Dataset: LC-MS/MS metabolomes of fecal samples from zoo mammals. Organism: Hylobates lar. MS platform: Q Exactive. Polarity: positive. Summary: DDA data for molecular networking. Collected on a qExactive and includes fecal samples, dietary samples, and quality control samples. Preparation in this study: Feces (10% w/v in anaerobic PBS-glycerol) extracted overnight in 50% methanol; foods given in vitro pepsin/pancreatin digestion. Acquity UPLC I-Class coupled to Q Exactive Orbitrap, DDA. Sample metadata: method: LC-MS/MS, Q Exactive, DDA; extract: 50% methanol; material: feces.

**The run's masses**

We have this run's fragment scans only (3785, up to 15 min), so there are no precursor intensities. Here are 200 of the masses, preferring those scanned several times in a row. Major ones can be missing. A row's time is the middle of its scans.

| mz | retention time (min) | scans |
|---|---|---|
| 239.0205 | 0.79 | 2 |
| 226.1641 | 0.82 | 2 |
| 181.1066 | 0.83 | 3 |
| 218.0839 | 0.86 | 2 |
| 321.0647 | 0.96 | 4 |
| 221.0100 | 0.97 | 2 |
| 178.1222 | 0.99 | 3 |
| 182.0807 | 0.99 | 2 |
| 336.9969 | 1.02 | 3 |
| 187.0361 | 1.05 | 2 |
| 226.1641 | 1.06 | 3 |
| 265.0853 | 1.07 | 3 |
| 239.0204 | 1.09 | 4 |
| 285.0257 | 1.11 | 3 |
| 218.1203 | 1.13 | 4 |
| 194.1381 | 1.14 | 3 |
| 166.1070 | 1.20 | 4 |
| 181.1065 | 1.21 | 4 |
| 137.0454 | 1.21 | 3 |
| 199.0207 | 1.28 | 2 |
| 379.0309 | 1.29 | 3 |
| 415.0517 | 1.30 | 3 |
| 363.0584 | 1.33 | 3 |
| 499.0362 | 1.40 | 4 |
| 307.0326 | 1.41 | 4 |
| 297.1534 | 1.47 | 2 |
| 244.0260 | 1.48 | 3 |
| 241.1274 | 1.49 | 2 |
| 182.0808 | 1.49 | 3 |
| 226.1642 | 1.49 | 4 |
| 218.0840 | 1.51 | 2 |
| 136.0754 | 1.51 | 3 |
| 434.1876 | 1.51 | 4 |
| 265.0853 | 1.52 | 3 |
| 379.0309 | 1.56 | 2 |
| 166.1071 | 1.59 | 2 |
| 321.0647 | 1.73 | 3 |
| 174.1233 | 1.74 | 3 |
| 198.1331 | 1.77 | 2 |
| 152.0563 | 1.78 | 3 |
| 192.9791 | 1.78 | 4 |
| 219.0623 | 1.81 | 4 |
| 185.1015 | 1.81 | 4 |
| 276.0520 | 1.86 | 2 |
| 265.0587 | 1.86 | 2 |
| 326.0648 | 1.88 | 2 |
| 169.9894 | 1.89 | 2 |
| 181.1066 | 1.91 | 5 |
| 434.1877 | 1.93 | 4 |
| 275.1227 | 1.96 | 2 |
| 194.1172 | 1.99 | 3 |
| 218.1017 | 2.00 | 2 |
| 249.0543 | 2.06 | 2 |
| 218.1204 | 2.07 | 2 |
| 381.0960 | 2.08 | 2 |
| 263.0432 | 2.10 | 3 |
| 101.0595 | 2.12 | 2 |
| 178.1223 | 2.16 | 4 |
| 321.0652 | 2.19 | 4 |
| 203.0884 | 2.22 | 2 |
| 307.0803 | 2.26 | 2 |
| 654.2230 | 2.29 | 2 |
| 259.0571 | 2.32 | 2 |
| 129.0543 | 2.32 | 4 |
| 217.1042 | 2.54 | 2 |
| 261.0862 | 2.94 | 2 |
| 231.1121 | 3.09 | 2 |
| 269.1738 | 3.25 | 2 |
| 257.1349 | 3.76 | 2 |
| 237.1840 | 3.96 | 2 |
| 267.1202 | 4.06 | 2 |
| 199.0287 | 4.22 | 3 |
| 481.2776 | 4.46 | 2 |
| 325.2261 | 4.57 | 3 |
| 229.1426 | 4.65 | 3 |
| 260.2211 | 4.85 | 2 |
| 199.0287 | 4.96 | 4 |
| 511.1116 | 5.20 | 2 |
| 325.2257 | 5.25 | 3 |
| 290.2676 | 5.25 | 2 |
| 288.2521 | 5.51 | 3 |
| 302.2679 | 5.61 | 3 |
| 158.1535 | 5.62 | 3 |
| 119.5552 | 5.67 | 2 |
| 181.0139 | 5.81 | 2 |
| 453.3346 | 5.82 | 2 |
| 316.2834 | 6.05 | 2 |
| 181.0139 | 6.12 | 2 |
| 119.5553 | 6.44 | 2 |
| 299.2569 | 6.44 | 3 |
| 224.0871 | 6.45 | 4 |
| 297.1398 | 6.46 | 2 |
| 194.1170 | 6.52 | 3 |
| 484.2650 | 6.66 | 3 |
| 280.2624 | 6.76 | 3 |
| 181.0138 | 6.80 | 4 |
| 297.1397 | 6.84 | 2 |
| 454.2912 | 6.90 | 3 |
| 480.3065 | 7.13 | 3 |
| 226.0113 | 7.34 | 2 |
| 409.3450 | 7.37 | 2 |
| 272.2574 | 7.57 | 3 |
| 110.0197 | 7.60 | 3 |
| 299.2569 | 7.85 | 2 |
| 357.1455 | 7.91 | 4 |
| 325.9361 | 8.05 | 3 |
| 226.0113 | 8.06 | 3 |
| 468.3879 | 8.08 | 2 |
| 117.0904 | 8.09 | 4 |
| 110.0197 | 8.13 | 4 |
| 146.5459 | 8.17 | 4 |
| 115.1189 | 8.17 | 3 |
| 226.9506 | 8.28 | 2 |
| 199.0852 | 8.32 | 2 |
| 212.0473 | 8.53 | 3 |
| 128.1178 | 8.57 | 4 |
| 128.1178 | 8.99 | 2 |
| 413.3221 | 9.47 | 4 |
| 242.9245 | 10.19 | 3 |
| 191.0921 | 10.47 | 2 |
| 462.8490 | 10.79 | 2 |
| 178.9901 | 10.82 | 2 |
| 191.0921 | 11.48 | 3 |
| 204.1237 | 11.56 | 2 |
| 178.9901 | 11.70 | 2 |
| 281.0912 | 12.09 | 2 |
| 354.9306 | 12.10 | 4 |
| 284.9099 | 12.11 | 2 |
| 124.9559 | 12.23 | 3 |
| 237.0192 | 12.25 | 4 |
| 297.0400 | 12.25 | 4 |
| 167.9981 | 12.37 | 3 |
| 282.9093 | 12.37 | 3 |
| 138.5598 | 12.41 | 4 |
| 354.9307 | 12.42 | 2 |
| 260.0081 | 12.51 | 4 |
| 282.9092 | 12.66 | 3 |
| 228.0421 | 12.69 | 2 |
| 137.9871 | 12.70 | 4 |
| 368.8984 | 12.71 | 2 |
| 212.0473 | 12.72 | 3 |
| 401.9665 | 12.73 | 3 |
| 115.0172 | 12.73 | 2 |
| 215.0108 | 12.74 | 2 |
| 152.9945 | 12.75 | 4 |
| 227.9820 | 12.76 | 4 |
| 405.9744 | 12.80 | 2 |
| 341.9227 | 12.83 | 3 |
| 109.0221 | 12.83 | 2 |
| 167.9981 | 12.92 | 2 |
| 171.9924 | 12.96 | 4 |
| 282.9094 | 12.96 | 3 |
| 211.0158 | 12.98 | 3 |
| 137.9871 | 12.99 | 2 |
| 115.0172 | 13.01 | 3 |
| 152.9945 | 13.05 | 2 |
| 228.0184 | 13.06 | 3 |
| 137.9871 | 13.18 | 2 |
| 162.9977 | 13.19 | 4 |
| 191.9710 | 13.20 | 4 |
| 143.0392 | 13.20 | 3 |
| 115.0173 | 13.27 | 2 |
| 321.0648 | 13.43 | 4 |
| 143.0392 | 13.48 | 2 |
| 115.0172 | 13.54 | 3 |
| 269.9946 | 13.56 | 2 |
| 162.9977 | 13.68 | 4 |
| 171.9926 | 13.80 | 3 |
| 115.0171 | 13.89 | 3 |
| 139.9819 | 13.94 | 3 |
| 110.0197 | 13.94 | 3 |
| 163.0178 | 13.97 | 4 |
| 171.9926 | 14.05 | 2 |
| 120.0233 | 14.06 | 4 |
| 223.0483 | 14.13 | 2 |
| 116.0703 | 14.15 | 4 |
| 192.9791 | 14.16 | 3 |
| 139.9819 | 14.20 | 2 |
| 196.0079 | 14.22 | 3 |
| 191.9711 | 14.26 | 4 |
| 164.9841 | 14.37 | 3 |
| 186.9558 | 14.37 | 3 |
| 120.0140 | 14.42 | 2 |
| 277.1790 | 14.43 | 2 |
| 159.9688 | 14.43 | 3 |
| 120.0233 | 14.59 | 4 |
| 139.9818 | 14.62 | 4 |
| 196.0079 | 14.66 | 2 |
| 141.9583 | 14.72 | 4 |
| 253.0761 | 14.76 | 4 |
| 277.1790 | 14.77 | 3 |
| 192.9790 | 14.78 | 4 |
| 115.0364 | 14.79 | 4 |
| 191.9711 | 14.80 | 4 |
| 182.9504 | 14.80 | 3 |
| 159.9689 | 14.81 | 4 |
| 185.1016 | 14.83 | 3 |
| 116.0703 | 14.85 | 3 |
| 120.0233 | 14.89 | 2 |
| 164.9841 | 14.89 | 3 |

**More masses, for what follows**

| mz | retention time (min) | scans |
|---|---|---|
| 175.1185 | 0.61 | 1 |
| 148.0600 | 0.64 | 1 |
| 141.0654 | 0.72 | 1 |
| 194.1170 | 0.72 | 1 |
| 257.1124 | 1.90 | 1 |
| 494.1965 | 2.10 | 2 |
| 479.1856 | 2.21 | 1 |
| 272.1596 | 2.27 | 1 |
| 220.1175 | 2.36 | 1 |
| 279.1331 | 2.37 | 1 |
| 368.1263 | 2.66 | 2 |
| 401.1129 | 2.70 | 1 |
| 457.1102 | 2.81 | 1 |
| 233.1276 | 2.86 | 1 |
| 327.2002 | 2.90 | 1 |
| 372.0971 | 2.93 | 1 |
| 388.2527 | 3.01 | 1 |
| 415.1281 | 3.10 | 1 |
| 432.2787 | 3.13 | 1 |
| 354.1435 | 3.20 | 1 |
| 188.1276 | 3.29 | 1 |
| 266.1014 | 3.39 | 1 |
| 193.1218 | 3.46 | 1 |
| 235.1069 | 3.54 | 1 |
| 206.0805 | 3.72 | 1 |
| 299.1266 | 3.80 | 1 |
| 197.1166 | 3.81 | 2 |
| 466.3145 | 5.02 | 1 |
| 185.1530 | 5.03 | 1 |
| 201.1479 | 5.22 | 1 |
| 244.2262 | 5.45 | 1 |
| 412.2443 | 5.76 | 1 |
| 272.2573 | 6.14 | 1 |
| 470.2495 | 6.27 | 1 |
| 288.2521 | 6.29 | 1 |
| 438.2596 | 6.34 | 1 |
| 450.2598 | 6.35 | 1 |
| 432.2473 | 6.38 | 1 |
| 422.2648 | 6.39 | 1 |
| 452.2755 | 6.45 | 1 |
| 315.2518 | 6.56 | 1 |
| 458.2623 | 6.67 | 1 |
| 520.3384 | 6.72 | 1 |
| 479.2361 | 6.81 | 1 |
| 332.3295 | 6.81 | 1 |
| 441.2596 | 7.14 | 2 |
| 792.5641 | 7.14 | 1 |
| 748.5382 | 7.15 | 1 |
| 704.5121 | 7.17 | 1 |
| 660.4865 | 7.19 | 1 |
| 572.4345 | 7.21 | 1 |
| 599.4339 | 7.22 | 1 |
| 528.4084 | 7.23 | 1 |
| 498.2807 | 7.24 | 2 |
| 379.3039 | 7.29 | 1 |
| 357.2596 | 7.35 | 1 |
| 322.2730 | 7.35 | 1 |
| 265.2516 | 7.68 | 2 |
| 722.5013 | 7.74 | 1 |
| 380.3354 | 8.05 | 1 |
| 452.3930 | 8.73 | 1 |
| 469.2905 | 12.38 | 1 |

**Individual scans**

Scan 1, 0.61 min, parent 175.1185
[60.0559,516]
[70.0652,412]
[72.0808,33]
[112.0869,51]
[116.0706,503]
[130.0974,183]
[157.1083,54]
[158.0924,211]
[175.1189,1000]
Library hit: Arginine; C6H14N4O2; [M+H]+; N=C(N)NCCCC(N)C(=O)O. Compound class: Organic acids and derivatives / Carboxylic acids and derivatives.
Peaks:
  175.1189 = C6H15N4O2+ precursor
  158.0924 = C6H12N3O2+ (loss of NH3)
  157.1083 = C6H13N4O+ (loss of H2O)
  130.0974 = C5H12N3O+ (loss of CH3NO)
  116.0706 = C5H10NO2+ (*CCCC(N)C(=O)O)
  112.0869 = C5H10N3+ (loss of CH5NO2)
  72.0808 = C4H10N+
  70.0652 = C4H8N+

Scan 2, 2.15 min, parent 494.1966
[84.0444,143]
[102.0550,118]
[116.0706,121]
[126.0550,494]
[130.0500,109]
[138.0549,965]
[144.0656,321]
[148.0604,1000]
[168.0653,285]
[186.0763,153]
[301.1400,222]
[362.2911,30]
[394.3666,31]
Tentatively CC(=O)NC1C(O)OC(CO)C(O)C1OC(C)C(=O)NC(C)C(=O)NC(CCC(=O)O)C(=O)O or a related isomer (C19H31N3O12, [M+H]+). Estimated probability 0.58.
Peaks:
  301.1400 = C13H21N2O6+
  186.0763 = C8H12NO4+
  168.0653 = C8H10NO3+
  148.0604 = C5H10NO4+
  144.0656 = C6H10NO3+
  138.0549 = C7H8NO2+
  130.0500 = C5H8NO3+
  126.0550 = C6H8NO2+
  116.0706 = C5H10NO2+
  102.0550 = C4H8NO2+
  84.0444 = C4H6NO+

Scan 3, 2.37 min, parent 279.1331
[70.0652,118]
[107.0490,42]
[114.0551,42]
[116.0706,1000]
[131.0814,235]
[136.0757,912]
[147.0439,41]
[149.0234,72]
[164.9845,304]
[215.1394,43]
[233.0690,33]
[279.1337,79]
[M+H]+ of C14H18N2O4; probably tyrosyl-proline, NC(Cc1ccc(O)cc1)C(=O)N1CCCC1C(=O)O or a near isomer. Estimated probability 0.76. Likely class: Carboxylic acids and derivatives.
Peaks:
  279.1337 = C14H19N2O4+ precursor
  149.0234 = C8H5O3+
  147.0439 = C9H7O2+
  136.0757 = C8H10NO+
  131.0814 = C5H11N2O2+
  116.0706 = C5H10NO2+
  114.0551 = C5H8NO2+
  107.0490 = C7H7O+
  70.0652 = C4H8N+

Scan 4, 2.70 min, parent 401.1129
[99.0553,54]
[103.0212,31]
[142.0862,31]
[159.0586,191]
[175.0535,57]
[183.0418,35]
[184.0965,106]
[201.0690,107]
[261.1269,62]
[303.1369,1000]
[M+H]+ of C13H25N2O8PS; best candidate, uncertain: S-acetylphosphopantotheine, CC(=O)SCCNC(=O)CCNC(=O)C(O)C(C)(C)COP(=O)(O)O. Estimated probability 0.65. Likely class: Carboxylic acids and derivatives.
Peaks:
  303.1369 = C13H23N2O4S+ (loss of H3PO4)
  261.1269 = C11H21N2O3S+
  201.0690 = C8H13N2O2S+
  184.0965 = C9H14NO3+
  175.0535 = C6H11N2O2S+
  159.0586 = C6H11N2OS+
  99.0553 = C4H7N2O+
Structure candidates for C13H25N2O8PS [M+H]+, most likely first:
  S-acetylphosphopantotheine, CC(=O)SCCNC(=O)CCNC(=O)C(O)C(C)(C)COP(=O)(O)O, p=0.65
  none of these, p=0.35

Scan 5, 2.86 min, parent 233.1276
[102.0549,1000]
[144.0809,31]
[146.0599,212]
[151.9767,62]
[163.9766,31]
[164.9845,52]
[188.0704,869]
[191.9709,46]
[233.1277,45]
Likely 2-(dimethylamino)-3-(1H-indol-3-yl)propanoic acid, CN(C)C(Cc1c[nH]c2ccccc12)C(=O)O (C13H16N2O2, [M+H]+). Estimated probability 0.77. Likely class: Indoles and derivatives.
Peaks:
  233.1277 = C13H17N2O2+ precursor
  188.0704 = C11H10NO2+ (loss of C2H7N)
  146.0599 = C9H8NO+ (loss of C4H9NO)
  102.0549 = C4H8NO2+ (*C(C(=O)O)N(C)C)
Structure candidates for C13H16N2O2 [M+H]+, most likely first:
  2-(dimethylamino)-3-(1H-indol-3-yl)propanoic acid, CN(C)C(Cc1c[nH]c2ccccc12)C(=O)O, p=0.77
  none of these, p=0.23

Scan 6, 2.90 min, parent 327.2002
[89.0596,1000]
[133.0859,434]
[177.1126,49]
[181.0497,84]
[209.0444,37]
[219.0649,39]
C14H30O8, seen as [M+H]+; assigned to heptaethylene glycol, OCCOCCOCCOCCOCCOCCOCCO. Estimated probability 0.96. Likely class: Organooxygen compounds.
Peaks:
  177.1126 = C8H17O4+ (*CCOCCOCCOCCO)
  133.0859 = C6H13O3+ (*CCOCCOCCO)
  89.0596 = C4H9O2+ (*CCOCCO)
Structure candidates for C14H30O8 [M+H]+, most likely first:
  heptaethylene glycol, OCCOCCOCCOCCOCCOCCOCCO, p=0.96
  none of these, p=0.04

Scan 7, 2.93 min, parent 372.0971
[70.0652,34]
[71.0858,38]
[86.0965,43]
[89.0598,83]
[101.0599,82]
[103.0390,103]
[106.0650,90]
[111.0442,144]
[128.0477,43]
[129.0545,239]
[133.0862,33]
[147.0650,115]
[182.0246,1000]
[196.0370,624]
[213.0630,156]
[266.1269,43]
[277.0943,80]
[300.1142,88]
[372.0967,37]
[M+Na]+ of C16H19N3O4S. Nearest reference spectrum Ampicillin, CC1(C)SC2C(N=C(O)C(N)c3ccccc3)C(=O)N2C1C(=O)O; the fit is partial, so an isomer is as likely. Belongs to Lactams.
Peaks:
  372.0967 = C16H19N3NaO4S+ precursor
  300.1142 = C14H19N3NaOS+ (loss of C2O3)
  277.0943 = C15H14N2NaO2+ (loss of CH5NO2S)
  266.1269 = C14H17N3NaO+
  213.0630 = C10H10N2NaO2+
  196.0370 = C10H7NNaO2+
  128.0477 = C7H7NNa+
  106.0650 = C7H8N+

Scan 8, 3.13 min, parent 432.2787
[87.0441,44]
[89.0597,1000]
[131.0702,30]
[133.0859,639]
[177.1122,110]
Likely Nonaethylene glycol, OCCOCCOCCOCCOCCOCCOCCOCCOCCO (C18H38O10, [M+NH4]+). Estimated probability 0.87. Likely class: Organooxygen compounds.
Peaks:
  177.1122 = C8H17O4+ (*CCOCCOCCOCCO)
  133.0859 = C6H13O3+ (*CCOCCOCCO)
  89.0597 = C4H9O2+ (*CCOCCO)
  87.0441 = C4H7O2+
Structure candidates for C18H38O10 [M+NH4]+, most likely first:
  Nonaethylene glycol, OCCOCCOCCOCCOCCOCCOCCOCCOCCO, p=0.87
  none of these, p=0.13

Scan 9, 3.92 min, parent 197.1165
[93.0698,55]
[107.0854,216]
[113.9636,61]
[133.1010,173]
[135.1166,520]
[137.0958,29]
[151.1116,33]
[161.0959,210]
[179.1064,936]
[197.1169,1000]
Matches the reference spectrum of Loliolide. Formula C11H16O3, ion [M+H]+, structure CC1(C)CC(O)CC2(C)OC(=O)C=C12. Isomers are not excluded. (Organoheterocyclic compounds > Benzofurans).
Peaks:
  197.1169 = C11H17O3+ precursor
  179.1064 = C11H15O2+ (loss of H2O)
  161.0959 = C11H13O+ (loss of 2 H2O)
  151.1116 = C10H15O+ (loss of CH2O2)
  137.0958 = C9H13O+ (loss of C2H4O2)
  135.1166 = C10H15+ (loss of CH2O3)
  133.1010 = C10H13+ (loss of CH2O2 + H2O)
  107.0854 = C8H11+ (loss of C3H6O3)
  93.0698 = C7H9+

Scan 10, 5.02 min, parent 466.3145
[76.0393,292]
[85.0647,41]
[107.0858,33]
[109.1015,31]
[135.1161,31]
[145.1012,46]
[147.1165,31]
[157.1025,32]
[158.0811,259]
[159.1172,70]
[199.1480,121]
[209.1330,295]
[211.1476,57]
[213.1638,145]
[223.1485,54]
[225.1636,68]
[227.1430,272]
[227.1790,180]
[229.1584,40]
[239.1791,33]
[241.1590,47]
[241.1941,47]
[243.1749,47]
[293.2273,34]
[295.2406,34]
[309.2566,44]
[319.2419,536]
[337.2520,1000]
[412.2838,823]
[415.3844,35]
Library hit: glycocholic acid; C26H43NO6; [M+H]+; CC(CCC(O)=NCC(=O)O)C1CCC2C3C(O)CC4CC(O)CCC4(C)C3CC(O)C12C. Belongs to Lipids and lipid-like molecules > Steroids and steroid derivatives.
Peaks:
  412.2838 = C26H38NO3+ (loss of 3 H2O)
  337.2520 = C24H33O+
  319.2419 = C24H31+
  227.1790 = C17H23+
  227.1430 = C16H19O+
  213.1638 = C16H21+
  209.1330 = C16H17+
  199.1480 = C15H19+
  158.0811 = C7H12NO3+ (*C(C)CCC(O)=NCC(=O)O)
  76.0393 = C2H6NO2+

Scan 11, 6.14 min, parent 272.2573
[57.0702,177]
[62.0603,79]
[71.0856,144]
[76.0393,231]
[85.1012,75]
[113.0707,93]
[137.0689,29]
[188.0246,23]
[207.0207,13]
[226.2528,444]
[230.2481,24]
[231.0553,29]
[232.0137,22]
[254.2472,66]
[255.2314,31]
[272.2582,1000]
Tentatively 2-(tetradecylamino)acetic acid, CCCCCCCCCCCCCCNCC(=O)O or a related isomer (C16H33NO2, [M+H]+). Estimated probability 0.50. Likely class: Carboxylic acids and derivatives.
Peaks:
  272.2582 = C16H34NO2+ precursor
  255.2314 = C16H31O2+ (loss of NH3)
  254.2472 = C16H32NO+ (loss of H2O)
  230.2481 = C14H32NO+ (loss of C2H2O)
  226.2528 = C15H32N+ (loss of CH2O2)
  85.1012 = C6H13+
  76.0393 = C2H6NO2+
  71.0856 = C5H11+
  62.0603 = C2H8NO+
  57.0702 = C4H9+

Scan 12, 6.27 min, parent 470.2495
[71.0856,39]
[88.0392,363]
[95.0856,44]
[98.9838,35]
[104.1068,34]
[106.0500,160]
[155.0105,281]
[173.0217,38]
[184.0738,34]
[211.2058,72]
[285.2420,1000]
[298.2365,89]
A weak lead: LPS 14:0, C20H40NO9P, [M+H]+. Estimated probability 0.57.
Peaks:
  298.2365 = C17H32NO3+
  285.2420 = C17H33O3+
  211.2058 = C14H27O+
  155.0105 = C3H8O5P+
  106.0500 = C3H8NO3+
  95.0856 = C7H11+
  88.0392 = C3H6NO2+

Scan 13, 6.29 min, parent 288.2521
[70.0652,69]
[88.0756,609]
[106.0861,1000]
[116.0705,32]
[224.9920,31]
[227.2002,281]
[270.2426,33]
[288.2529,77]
[M+H]+, C16H33NO3, CCCCCCCCCCCC(=O)N(CCO)CCO, Lauryl diethanolamide [level 2] The spectrum does not place double bonds or branches. Class: Lipids and lipid-like molecules > Fatty Acyls.
Peaks:
  288.2529 = C16H34NO3+ precursor
  270.2426 = C16H32NO2+ (loss of H2O)
  227.2002 = C14H27O2+ (loss of C2H7NO)
  106.0861 = C4H12NO2+
  88.0756 = C4H10NO+
  70.0652 = C4H8N+

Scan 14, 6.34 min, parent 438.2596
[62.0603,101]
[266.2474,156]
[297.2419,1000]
lysophosphatidylethanolamine; LPE 15:1; C20H40NO7P; [M+H]+.
Peaks:
  297.2419 = C18H33O3+
  266.2474 = C17H32NO+
  62.0603 = C2H8NO+

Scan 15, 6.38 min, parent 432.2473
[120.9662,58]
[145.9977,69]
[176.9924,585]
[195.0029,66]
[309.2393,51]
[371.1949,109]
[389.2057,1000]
Likely the lipid LPE O-14:1 (C19H40NO6P, [M+Na]+). Estimated probability 0.86.
Peaks:
  389.2057 = C17H35NaO6P+ (loss of C2H5N)
  371.1949 = C17H33NaO5P+ (loss of C2H7NO)
  309.2393 = C17H34NaO3+
  195.0029 = C3H9NaO6P+
  176.9924 = C3H7NaO5P+
  145.9977 = C2H6NNaO3P+

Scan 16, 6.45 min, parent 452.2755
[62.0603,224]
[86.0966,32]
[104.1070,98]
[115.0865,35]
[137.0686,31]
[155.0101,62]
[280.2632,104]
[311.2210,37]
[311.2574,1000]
Lipid: LPE 16:1 (C21H42NO7P, [M+H]+).
Peaks:
  311.2574 = C19H35O3+
  280.2632 = C18H34NO+
  155.0101 = C3H8O5P+
  62.0603 = C2H8NO+

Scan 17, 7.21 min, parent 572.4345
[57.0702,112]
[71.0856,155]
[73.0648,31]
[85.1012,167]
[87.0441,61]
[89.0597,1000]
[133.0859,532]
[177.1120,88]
Tentatively CCCCCCCCCCOCCOCCOCCOCCOCCOCCOCCOCCOCCO or a related isomer (C28H58O10, [M+NH4]+). Estimated probability 0.54. Likely class: Organooxygen compounds.
Peaks:
  177.1120 = C8H17O4+
  133.0859 = C6H13O3+
  89.0597 = C4H9O2+
  87.0441 = C4H7O2+
  85.1012 = C6H13+
  71.0856 = C5H11+
  57.0702 = C4H9+

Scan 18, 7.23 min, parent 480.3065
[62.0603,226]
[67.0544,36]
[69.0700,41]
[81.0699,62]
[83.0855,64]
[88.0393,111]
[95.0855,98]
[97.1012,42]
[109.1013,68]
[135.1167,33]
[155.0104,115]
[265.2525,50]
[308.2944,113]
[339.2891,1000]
[M+H]+ of LPE 18:1, C23H46NO7P (rule-based lipid annotation).
Peaks:
  339.2891 = C21H39O3+
  308.2944 = C20H38NO+
  265.2525 = C18H33O+
  155.0104 = C3H8O5P+
  109.1013 = C8H13+
  97.1012 = C7H13+
  95.0855 = C7H11+
  88.0393 = C3H6NO2+
  83.0855 = C6H11+
  81.0699 = C6H9+
  69.0700 = C5H9+
  62.0603 = C2H8NO+

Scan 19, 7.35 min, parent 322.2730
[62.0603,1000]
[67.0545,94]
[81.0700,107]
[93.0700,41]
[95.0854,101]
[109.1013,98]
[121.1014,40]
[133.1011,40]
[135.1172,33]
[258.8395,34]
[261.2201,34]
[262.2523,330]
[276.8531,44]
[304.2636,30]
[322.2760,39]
Lipid: NAE 18:3 (C20H35NO2, [M+H]+).
Peaks:
  322.2760 = C20H36NO2+ precursor
  262.2523 = C18H32N+ (loss of C2H4O2)
  133.1011 = C10H13+
  121.1014 = C9H13+
  109.1013 = C8H13+
  95.0854 = C7H11+
  93.0700 = C7H9+
  81.0700 = C6H9+
  67.0545 = C5H7+
  62.0603 = C2H8NO+

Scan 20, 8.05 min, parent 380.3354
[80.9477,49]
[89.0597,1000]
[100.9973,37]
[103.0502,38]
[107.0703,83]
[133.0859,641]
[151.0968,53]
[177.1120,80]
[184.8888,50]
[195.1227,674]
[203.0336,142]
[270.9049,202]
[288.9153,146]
Tentatively 3,6,9,12-Tetraoxatetracosan-1-ol, CCCCCCCCCCCCOCCOCCOCCOCCO or a related isomer (C20H42O5, [M+NH4]+). Estimated probability 0.67. Likely class: Organooxygen compounds.
Peaks:
  195.1227 = C8H19O5+
  151.0968 = C6H15O4+
  107.0703 = C4H11O3+

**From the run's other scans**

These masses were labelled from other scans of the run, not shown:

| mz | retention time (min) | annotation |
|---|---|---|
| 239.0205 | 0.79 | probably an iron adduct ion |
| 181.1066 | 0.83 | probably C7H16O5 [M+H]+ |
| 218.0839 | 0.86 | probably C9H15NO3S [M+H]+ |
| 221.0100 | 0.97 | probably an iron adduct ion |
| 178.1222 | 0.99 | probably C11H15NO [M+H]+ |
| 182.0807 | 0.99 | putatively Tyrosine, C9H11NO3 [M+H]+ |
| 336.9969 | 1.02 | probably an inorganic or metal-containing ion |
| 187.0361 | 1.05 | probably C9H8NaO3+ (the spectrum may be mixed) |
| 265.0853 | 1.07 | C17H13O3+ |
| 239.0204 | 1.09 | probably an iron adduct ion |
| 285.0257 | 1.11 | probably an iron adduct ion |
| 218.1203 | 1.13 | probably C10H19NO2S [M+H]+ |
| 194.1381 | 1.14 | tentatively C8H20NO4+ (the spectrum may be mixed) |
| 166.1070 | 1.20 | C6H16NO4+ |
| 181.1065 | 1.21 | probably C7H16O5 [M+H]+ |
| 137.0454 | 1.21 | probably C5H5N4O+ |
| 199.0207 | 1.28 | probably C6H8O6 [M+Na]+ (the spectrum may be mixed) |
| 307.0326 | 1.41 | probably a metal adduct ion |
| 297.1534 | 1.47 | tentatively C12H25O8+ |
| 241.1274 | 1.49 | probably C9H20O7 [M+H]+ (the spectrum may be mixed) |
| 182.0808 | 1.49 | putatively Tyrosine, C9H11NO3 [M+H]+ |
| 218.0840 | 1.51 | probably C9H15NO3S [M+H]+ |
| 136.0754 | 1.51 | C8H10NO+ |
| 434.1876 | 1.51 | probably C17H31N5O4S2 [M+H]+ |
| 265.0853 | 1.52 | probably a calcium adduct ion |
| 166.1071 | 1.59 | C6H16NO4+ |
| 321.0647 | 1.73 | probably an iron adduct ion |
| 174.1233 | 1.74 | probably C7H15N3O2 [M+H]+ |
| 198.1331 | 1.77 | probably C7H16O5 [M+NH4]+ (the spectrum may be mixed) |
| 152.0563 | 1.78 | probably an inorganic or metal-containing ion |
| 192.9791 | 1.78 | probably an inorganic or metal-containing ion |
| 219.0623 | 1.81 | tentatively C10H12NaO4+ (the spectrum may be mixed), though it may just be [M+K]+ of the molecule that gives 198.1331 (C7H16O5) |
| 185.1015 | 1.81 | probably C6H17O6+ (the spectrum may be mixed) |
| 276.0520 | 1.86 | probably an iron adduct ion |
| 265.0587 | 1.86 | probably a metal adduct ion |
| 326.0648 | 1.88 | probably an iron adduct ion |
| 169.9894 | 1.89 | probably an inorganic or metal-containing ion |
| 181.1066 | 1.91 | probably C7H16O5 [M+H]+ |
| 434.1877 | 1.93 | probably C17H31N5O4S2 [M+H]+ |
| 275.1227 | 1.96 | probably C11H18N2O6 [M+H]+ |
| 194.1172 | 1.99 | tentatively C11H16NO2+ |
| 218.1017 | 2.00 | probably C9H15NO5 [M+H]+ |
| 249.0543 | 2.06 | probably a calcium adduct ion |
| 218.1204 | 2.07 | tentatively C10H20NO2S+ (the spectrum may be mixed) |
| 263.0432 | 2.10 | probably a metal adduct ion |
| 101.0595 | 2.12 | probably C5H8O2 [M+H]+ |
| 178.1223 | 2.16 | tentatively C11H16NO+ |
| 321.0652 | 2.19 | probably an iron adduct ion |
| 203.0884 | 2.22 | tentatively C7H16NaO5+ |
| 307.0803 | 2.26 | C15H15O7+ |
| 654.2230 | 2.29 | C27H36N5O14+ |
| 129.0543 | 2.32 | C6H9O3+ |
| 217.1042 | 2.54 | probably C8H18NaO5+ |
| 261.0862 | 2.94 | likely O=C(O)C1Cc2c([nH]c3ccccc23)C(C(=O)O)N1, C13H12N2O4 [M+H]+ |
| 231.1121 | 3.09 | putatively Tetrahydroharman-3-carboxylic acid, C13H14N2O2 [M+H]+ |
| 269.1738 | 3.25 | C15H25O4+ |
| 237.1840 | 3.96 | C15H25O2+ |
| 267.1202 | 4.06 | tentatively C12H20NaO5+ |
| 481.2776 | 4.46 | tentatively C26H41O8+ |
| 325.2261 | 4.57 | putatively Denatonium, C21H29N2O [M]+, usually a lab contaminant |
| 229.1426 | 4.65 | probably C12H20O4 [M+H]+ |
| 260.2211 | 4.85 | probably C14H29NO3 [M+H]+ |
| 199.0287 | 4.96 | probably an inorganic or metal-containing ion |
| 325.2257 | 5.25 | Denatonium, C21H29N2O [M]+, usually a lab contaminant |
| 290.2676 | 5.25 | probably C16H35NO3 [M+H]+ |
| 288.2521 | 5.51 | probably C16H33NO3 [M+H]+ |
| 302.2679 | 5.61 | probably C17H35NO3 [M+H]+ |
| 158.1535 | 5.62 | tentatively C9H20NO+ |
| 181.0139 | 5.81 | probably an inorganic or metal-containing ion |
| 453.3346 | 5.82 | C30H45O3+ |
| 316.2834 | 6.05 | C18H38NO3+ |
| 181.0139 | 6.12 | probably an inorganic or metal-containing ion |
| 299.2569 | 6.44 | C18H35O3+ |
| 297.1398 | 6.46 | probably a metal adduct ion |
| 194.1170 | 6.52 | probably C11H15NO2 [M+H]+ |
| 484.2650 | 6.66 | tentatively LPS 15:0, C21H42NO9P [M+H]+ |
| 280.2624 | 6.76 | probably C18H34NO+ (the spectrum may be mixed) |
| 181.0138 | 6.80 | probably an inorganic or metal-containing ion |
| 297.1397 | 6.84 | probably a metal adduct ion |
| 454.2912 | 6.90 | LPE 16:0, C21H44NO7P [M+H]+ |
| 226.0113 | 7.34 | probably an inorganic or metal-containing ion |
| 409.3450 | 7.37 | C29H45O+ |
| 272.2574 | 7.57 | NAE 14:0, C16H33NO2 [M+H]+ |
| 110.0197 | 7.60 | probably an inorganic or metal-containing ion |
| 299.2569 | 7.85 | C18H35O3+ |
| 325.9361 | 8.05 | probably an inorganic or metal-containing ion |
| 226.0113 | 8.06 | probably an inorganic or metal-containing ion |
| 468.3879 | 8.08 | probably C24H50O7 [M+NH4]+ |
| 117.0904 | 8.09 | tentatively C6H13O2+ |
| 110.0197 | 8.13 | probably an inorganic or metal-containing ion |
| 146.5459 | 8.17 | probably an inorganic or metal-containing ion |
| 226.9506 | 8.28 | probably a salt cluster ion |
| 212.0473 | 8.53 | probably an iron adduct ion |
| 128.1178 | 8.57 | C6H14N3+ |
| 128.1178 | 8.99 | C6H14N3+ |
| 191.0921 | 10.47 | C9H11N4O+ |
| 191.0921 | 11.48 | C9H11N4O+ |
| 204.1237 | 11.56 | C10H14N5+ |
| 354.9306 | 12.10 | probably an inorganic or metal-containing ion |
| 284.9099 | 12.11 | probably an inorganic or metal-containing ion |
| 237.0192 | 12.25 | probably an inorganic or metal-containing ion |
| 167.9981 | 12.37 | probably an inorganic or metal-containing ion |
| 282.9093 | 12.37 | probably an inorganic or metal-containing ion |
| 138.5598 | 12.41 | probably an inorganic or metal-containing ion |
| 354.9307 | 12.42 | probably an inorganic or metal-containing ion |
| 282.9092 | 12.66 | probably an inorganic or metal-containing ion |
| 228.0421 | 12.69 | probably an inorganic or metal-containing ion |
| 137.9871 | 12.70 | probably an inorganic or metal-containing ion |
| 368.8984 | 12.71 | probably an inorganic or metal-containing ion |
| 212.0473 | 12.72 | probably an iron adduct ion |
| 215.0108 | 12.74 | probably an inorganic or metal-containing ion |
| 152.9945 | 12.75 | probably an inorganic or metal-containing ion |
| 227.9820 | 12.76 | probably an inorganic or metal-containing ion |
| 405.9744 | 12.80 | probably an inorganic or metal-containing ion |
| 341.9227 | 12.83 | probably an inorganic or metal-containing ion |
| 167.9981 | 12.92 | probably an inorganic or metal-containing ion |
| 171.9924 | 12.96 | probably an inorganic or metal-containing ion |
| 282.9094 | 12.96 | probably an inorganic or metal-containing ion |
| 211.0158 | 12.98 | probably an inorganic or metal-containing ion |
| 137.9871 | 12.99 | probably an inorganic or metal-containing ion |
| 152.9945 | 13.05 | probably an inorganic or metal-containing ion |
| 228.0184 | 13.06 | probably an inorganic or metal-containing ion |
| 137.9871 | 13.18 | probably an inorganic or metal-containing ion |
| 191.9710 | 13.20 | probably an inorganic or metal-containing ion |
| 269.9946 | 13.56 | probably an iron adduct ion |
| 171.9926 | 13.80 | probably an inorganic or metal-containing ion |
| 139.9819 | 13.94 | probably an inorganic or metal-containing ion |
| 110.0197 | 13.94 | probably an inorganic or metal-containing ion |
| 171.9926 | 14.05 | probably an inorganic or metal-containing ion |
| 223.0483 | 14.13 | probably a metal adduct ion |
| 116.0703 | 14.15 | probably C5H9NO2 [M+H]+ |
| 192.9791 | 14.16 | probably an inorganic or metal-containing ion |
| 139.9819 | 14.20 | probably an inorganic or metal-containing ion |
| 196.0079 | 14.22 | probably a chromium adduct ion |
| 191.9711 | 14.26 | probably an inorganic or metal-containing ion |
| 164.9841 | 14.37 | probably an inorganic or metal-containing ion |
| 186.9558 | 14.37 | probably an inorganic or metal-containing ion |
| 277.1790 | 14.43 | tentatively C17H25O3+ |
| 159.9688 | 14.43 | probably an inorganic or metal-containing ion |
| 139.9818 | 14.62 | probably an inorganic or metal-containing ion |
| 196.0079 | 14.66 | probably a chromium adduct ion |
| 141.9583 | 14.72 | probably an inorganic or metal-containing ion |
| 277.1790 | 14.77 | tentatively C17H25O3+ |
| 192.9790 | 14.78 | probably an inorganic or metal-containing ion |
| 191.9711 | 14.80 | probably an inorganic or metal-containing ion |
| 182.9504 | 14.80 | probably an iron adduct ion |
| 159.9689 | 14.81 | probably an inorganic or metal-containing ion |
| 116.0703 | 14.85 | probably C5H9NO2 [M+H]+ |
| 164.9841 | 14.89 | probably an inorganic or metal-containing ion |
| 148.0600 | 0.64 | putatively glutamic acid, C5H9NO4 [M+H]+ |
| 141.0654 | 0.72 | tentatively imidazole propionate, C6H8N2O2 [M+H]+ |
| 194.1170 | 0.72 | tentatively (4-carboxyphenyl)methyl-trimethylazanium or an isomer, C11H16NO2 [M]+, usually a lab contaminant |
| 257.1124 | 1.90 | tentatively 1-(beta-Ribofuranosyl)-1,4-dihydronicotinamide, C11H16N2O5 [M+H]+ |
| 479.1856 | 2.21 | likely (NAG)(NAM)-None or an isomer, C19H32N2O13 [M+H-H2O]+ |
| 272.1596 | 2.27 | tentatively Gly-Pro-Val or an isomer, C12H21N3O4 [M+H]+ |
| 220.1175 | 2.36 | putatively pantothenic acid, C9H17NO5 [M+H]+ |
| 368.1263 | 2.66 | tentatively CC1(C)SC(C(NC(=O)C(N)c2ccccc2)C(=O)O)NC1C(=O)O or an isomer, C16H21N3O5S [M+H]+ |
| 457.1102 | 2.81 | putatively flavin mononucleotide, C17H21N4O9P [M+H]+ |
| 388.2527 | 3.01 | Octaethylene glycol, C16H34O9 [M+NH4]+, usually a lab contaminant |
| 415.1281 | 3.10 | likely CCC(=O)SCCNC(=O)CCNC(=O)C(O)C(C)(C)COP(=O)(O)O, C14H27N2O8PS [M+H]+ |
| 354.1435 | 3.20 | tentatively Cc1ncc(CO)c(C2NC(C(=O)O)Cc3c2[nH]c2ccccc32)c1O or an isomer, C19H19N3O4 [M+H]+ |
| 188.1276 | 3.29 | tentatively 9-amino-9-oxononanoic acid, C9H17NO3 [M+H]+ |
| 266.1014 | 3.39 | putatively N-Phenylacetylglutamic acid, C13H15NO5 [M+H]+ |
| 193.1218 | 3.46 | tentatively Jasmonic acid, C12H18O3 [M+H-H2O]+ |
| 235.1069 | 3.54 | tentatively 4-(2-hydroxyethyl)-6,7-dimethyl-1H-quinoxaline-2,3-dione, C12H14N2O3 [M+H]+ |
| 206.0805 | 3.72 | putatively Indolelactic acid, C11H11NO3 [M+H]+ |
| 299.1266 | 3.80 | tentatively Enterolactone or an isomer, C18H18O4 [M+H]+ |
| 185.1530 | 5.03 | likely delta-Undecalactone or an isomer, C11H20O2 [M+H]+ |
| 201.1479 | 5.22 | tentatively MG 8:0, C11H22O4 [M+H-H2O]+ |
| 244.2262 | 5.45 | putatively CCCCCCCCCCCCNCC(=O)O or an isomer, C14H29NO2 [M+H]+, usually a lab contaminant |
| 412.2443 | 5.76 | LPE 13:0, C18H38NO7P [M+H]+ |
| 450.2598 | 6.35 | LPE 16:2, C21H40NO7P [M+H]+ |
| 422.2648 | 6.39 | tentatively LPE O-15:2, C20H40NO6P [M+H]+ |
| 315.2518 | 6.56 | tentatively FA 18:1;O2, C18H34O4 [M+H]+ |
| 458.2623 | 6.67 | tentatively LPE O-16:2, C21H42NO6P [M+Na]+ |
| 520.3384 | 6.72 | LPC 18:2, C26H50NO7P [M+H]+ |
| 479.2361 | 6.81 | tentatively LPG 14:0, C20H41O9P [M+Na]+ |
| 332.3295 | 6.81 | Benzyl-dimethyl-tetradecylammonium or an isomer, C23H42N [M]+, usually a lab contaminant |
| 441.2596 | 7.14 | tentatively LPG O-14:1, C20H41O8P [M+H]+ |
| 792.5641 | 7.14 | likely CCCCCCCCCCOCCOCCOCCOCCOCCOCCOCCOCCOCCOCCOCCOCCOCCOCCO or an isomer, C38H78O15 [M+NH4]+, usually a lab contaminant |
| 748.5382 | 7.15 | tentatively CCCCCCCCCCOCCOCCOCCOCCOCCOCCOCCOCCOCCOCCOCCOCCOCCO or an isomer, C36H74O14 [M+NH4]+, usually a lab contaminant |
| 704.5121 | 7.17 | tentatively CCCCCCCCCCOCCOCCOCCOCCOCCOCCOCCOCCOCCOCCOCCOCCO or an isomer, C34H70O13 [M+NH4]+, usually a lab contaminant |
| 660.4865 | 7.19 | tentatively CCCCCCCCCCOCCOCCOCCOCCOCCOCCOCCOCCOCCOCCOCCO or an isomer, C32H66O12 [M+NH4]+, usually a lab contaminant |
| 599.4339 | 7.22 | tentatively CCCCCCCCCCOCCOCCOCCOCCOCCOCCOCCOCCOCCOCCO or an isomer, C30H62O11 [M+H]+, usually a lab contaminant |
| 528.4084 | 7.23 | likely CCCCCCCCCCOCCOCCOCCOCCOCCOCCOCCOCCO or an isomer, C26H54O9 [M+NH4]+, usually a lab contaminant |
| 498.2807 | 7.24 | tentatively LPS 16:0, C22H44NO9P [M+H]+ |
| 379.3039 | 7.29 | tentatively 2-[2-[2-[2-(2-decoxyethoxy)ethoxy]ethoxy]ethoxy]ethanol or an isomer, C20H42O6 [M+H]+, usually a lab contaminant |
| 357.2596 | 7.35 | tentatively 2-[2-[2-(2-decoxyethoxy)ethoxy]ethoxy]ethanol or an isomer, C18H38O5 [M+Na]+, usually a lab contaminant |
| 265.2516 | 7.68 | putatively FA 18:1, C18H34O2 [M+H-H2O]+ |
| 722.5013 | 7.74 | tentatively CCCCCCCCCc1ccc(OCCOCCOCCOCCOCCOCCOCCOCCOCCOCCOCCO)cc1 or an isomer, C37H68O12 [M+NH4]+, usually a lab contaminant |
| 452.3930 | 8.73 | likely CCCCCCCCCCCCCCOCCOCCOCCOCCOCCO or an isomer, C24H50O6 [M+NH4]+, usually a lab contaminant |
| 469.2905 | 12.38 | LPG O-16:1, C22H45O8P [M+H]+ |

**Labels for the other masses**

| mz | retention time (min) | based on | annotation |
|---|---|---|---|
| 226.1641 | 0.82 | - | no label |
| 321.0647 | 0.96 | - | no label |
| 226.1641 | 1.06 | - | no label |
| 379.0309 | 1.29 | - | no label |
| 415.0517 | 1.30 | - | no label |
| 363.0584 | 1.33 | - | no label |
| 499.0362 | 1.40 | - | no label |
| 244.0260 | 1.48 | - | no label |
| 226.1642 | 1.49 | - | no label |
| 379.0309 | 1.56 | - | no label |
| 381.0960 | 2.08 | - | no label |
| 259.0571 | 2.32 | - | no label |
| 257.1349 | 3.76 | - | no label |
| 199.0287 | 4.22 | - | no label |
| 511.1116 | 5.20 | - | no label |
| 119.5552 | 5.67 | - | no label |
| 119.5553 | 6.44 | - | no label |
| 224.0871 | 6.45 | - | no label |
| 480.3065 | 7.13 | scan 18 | LPE 18:1, C23H46NO7P [M+H]+ |
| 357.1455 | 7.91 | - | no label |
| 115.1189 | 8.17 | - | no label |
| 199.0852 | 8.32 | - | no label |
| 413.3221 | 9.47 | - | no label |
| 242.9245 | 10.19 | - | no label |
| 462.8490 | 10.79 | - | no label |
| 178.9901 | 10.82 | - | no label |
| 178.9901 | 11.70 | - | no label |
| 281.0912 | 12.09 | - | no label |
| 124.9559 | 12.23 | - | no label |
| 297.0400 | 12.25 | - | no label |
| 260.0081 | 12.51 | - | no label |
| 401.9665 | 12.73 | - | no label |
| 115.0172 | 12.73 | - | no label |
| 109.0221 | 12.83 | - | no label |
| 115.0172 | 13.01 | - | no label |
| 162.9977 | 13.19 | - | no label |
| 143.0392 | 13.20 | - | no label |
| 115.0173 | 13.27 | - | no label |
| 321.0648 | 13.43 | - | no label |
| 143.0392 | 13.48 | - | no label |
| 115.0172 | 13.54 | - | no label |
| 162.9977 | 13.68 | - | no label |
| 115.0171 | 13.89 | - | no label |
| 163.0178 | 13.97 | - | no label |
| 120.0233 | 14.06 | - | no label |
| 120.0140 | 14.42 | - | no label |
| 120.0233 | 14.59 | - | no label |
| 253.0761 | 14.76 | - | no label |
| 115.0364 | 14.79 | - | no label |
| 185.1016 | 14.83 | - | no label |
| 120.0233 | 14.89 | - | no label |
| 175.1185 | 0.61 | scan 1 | putatively Arginine, C6H14N4O2 [M+H]+ |
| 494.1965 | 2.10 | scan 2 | tentatively CC(=O)NC1C(O)OC(CO)C(O)C1OC(C)C(=O)NC(C)C(=O)NC(CCC(=O)O)C(=O)O or an isomer, C19H31N3O12 [M+H]+ |
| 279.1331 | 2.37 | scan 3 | likely tyrosyl-proline or an isomer, C14H18N2O4 [M+H]+ |
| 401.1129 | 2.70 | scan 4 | tentatively S-acetylphosphopantotheine, C13H25N2O8PS [M+H]+ |
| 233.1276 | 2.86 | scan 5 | likely 2-(dimethylamino)-3-(1H-indol-3-yl)propanoic acid, C13H16N2O2 [M+H]+ |
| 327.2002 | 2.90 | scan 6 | heptaethylene glycol, C14H30O8 [M+H]+, usually a lab contaminant |
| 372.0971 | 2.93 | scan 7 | tentatively Ampicillin or an isomer, C16H19N3O4S [M+Na]+ |
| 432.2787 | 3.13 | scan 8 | likely Nonaethylene glycol, C18H38O10 [M+NH4]+, usually a lab contaminant |
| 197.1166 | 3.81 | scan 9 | putatively Loliolide, C11H16O3 [M+H]+ |
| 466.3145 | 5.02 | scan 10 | putatively glycocholic acid, C26H43NO6 [M+H]+ |
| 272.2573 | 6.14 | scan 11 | tentatively 2-(tetradecylamino)acetic acid or an isomer, C16H33NO2 [M+H]+ |
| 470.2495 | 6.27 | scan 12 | tentatively LPS 14:0, C20H40NO9P [M+H]+ |
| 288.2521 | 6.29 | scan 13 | putatively Lauryl diethanolamide or an isomer, C16H33NO3 [M+H]+, usually a lab contaminant |
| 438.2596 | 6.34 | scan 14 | LPE 15:1, C20H40NO7P [M+H]+ |
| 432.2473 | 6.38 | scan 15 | likely LPE O-14:1, C19H40NO6P [M+Na]+ |
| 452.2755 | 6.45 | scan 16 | LPE 16:1, C21H42NO7P [M+H]+ |
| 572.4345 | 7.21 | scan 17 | tentatively CCCCCCCCCCOCCOCCOCCOCCOCCOCCOCCOCCOCCO or an isomer, C28H58O10 [M+NH4]+, usually a lab contaminant |
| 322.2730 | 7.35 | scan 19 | NAE 18:3, C20H35NO2 [M+H]+ |
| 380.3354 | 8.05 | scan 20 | tentatively 3,6,9,12-Tetraoxatetracosan-1-ol or an isomer, C20H42O5 [M+NH4]+, usually a lab contaminant |

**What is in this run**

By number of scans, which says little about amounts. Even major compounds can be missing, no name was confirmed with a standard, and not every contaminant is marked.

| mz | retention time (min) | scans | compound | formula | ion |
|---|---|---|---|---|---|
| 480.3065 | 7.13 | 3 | LPE 18:1 | C23H46NO7P | [M+H]+ |
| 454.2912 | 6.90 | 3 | LPE 16:0 | C21H44NO7P | [M+H]+ |
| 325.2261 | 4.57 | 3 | putatively Denatonium, usually a lab contaminant | C21H29N2O | [M]+ |
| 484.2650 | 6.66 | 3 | tentatively LPS 15:0 | C21H42NO9P | [M+H]+ |
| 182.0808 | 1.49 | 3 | putatively Tyrosine | C9H11NO3 | [M+H]+ |
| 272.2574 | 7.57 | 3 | NAE 14:0 | C16H33NO2 | [M+H]+ |
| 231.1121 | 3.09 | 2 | putatively Tetrahydroharman-3-carboxylic acid | C13H14N2O2 | [M+H]+ |
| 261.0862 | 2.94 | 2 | likely O=C(O)C1Cc2c([nH]c3ccccc23)C(C(=O)O)N1 | C13H12N2O4 | [M+H]+ |
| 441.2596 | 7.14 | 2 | tentatively LPG O-14:1 | C20H41O8P | [M+H]+ |
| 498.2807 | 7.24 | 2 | tentatively LPS 16:0 | C22H44NO9P | [M+H]+ |
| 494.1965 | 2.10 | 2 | tentatively CC(=O)NC1C(O)OC(CO)C(O)C1OC(C)C(=O)NC(C)C(=O)NC(CCC(=O)O)C(=O)O or an isomer | C19H31N3O12 | [M+H]+ |
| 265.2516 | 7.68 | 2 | putatively FA 18:1 | C18H34O2 | [M+H-H2O]+ |
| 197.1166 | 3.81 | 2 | putatively Loliolide | C11H16O3 | [M+H]+ |
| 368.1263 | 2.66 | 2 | tentatively CC1(C)SC(C(NC(=O)C(N)c2ccccc2)C(=O)O)NC1C(=O)O or an isomer | C16H21N3O5S | [M+H]+ |
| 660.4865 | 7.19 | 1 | tentatively CCCCCCCCCCOCCOCCOCCOCCOCCOCCOCCOCCOCCOCCOCCO or an isomer, usually a lab contaminant | C32H66O12 | [M+NH4]+ |
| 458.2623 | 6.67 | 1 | tentatively LPE O-16:2 | C21H42NO6P | [M+Na]+ |
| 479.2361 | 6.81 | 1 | tentatively LPG 14:0 | C20H41O9P | [M+Na]+ |
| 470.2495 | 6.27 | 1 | tentatively LPS 14:0 | C20H40NO9P | [M+H]+ |
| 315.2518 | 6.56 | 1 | tentatively FA 18:1;O2 | C18H34O4 | [M+H]+ |
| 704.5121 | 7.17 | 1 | tentatively CCCCCCCCCCOCCOCCOCCOCCOCCOCCOCCOCCOCCOCCOCCOCCO or an isomer, usually a lab contaminant | C34H70O13 | [M+NH4]+ |
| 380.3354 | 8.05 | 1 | tentatively 3,6,9,12-Tetraoxatetracosan-1-ol or an isomer, usually a lab contaminant | C20H42O5 | [M+NH4]+ |
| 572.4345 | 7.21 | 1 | tentatively CCCCCCCCCCOCCOCCOCCOCCOCCOCCOCCOCCOCCO or an isomer, usually a lab contaminant | C28H58O10 | [M+NH4]+ |
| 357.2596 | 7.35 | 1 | tentatively 2-[2-[2-(2-decoxyethoxy)ethoxy]ethoxy]ethanol or an isomer, usually a lab contaminant | C18H38O5 | [M+Na]+ |
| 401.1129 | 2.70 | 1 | tentatively S-acetylphosphopantotheine | C13H25N2O8PS | [M+H]+ |
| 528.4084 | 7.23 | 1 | likely CCCCCCCCCCOCCOCCOCCOCCOCCOCCOCCOCCO or an isomer, usually a lab contaminant | C26H54O9 | [M+NH4]+ |
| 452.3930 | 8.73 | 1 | likely CCCCCCCCCCCCCCOCCOCCOCCOCCOCCO or an isomer, usually a lab contaminant | C24H50O6 | [M+NH4]+ |
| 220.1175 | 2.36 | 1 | putatively pantothenic acid | C9H17NO5 | [M+H]+ |
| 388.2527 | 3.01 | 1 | Octaethylene glycol, usually a lab contaminant | C16H34O9 | [M+NH4]+ |
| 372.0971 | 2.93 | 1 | tentatively Ampicillin or an isomer | C16H19N3O4S | [M+Na]+ |
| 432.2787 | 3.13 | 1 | likely Nonaethylene glycol, usually a lab contaminant | C18H38O10 | [M+NH4]+ |
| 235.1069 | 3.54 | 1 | tentatively 4-(2-hydroxyethyl)-6,7-dimethyl-1H-quinoxaline-2,3-dione | C12H14N2O3 | [M+H]+ |
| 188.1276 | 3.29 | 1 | tentatively 9-amino-9-oxononanoic acid | C9H17NO3 | [M+H]+ |
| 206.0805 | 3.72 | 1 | putatively Indolelactic acid | C11H11NO3 | [M+H]+ |
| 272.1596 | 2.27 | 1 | tentatively Gly-Pro-Val or an isomer | C12H21N3O4 | [M+H]+ |
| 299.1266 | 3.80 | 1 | tentatively Enterolactone or an isomer | C18H18O4 | [M+H]+ |
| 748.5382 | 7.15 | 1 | tentatively CCCCCCCCCCOCCOCCOCCOCCOCCOCCOCCOCCOCCOCCOCCOCCOCCO or an isomer, usually a lab contaminant | C36H74O14 | [M+NH4]+ |
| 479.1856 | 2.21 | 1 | likely (NAG)(NAM)-None or an isomer | C19H32N2O13 | [M+H-H2O]+ |
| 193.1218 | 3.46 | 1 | tentatively Jasmonic acid | C12H18O3 | [M+H-H2O]+ |
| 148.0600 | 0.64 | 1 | putatively glutamic acid | C5H9NO4 | [M+H]+ |
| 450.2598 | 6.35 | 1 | LPE 16:2 | C21H40NO7P | [M+H]+ |
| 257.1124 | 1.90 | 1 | tentatively 1-(beta-Ribofuranosyl)-1,4-dihydronicotinamide | C11H16N2O5 | [M+H]+ |
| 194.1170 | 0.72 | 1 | tentatively (4-carboxyphenyl)methyl-trimethylazanium or an isomer, usually a lab contaminant | C11H16NO2 | [M]+ |
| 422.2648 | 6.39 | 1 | tentatively LPE O-15:2 | C20H40NO6P | [M+H]+ |
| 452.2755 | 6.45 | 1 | LPE 16:1 | C21H42NO7P | [M+H]+ |
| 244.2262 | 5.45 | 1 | putatively CCCCCCCCCCCCNCC(=O)O or an isomer, usually a lab contaminant | C14H29NO2 | [M+H]+ |
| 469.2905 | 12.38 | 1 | LPG O-16:1 | C22H45O8P | [M+H]+ |
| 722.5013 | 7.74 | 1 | tentatively CCCCCCCCCc1ccc(OCCOCCOCCOCCOCCOCCOCCOCCOCCOCCOCCO)cc1 or an isomer, usually a lab contaminant | C37H68O12 | [M+NH4]+ |
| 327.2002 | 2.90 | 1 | heptaethylene glycol, usually a lab contaminant | C14H30O8 | [M+H]+ |
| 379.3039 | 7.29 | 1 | tentatively 2-[2-[2-[2-(2-decoxyethoxy)ethoxy]ethoxy]ethoxy]ethanol or an isomer, usually a lab contaminant | C20H42O6 | [M+H]+ |
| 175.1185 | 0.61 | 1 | putatively Arginine | C6H14N4O2 | [M+H]+ |
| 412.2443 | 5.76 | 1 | LPE 13:0 | C18H38NO7P | [M+H]+ |
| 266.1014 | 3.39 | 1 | putatively N-Phenylacetylglutamic acid | C13H15NO5 | [M+H]+ |
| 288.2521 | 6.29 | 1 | putatively Lauryl diethanolamide or an isomer, usually a lab contaminant | C16H33NO3 | [M+H]+ |
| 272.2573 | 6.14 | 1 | tentatively 2-(tetradecylamino)acetic acid or an isomer | C16H33NO2 | [M+H]+ |
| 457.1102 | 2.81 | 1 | putatively flavin mononucleotide | C17H21N4O9P | [M+H]+ |
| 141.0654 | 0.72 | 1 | tentatively imidazole propionate | C6H8N2O2 | [M+H]+ |
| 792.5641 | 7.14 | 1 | likely CCCCCCCCCCOCCOCCOCCOCCOCCOCCOCCOCCOCCOCCOCCOCCOCCOCCO or an isomer, usually a lab contaminant | C38H78O15 | [M+NH4]+ |
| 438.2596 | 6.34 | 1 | LPE 15:1 | C20H40NO7P | [M+H]+ |
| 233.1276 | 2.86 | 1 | likely 2-(dimethylamino)-3-(1H-indol-3-yl)propanoic acid | C13H16N2O2 | [M+H]+ |
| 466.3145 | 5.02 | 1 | putatively glycocholic acid | C26H43NO6 | [M+H]+ |
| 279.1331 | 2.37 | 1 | likely tyrosyl-proline or an isomer | C14H18N2O4 | [M+H]+ |
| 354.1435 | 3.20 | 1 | tentatively Cc1ncc(CO)c(C2NC(C(=O)O)Cc3c2[nH]c2ccccc32)c1O or an isomer | C19H19N3O4 | [M+H]+ |
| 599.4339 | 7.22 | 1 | tentatively CCCCCCCCCCOCCOCCOCCOCCOCCOCCOCCOCCOCCOCCO or an isomer, usually a lab contaminant | C30H62O11 | [M+H]+ |
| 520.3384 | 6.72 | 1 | LPC 18:2 | C26H50NO7P | [M+H]+ |
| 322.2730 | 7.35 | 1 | NAE 18:3 | C20H35NO2 | [M+H]+ |
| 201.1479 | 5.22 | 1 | tentatively MG 8:0 | C11H22O4 | [M+H-H2O]+ |
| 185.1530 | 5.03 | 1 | likely delta-Undecalactone or an isomer | C11H20O2 | [M+H]+ |
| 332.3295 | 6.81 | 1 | Benzyl-dimethyl-tetradecylammonium or an isomer, usually a lab contaminant | C23H42N | [M]+ |
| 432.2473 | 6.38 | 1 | likely LPE O-14:1 | C19H40NO6P | [M+Na]+ |
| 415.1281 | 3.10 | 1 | likely CCC(=O)SCCNC(=O)CCNC(=O)C(O)C(C)(C)COP(=O)(O)O | C14H27N2O8PS | [M+H]+ |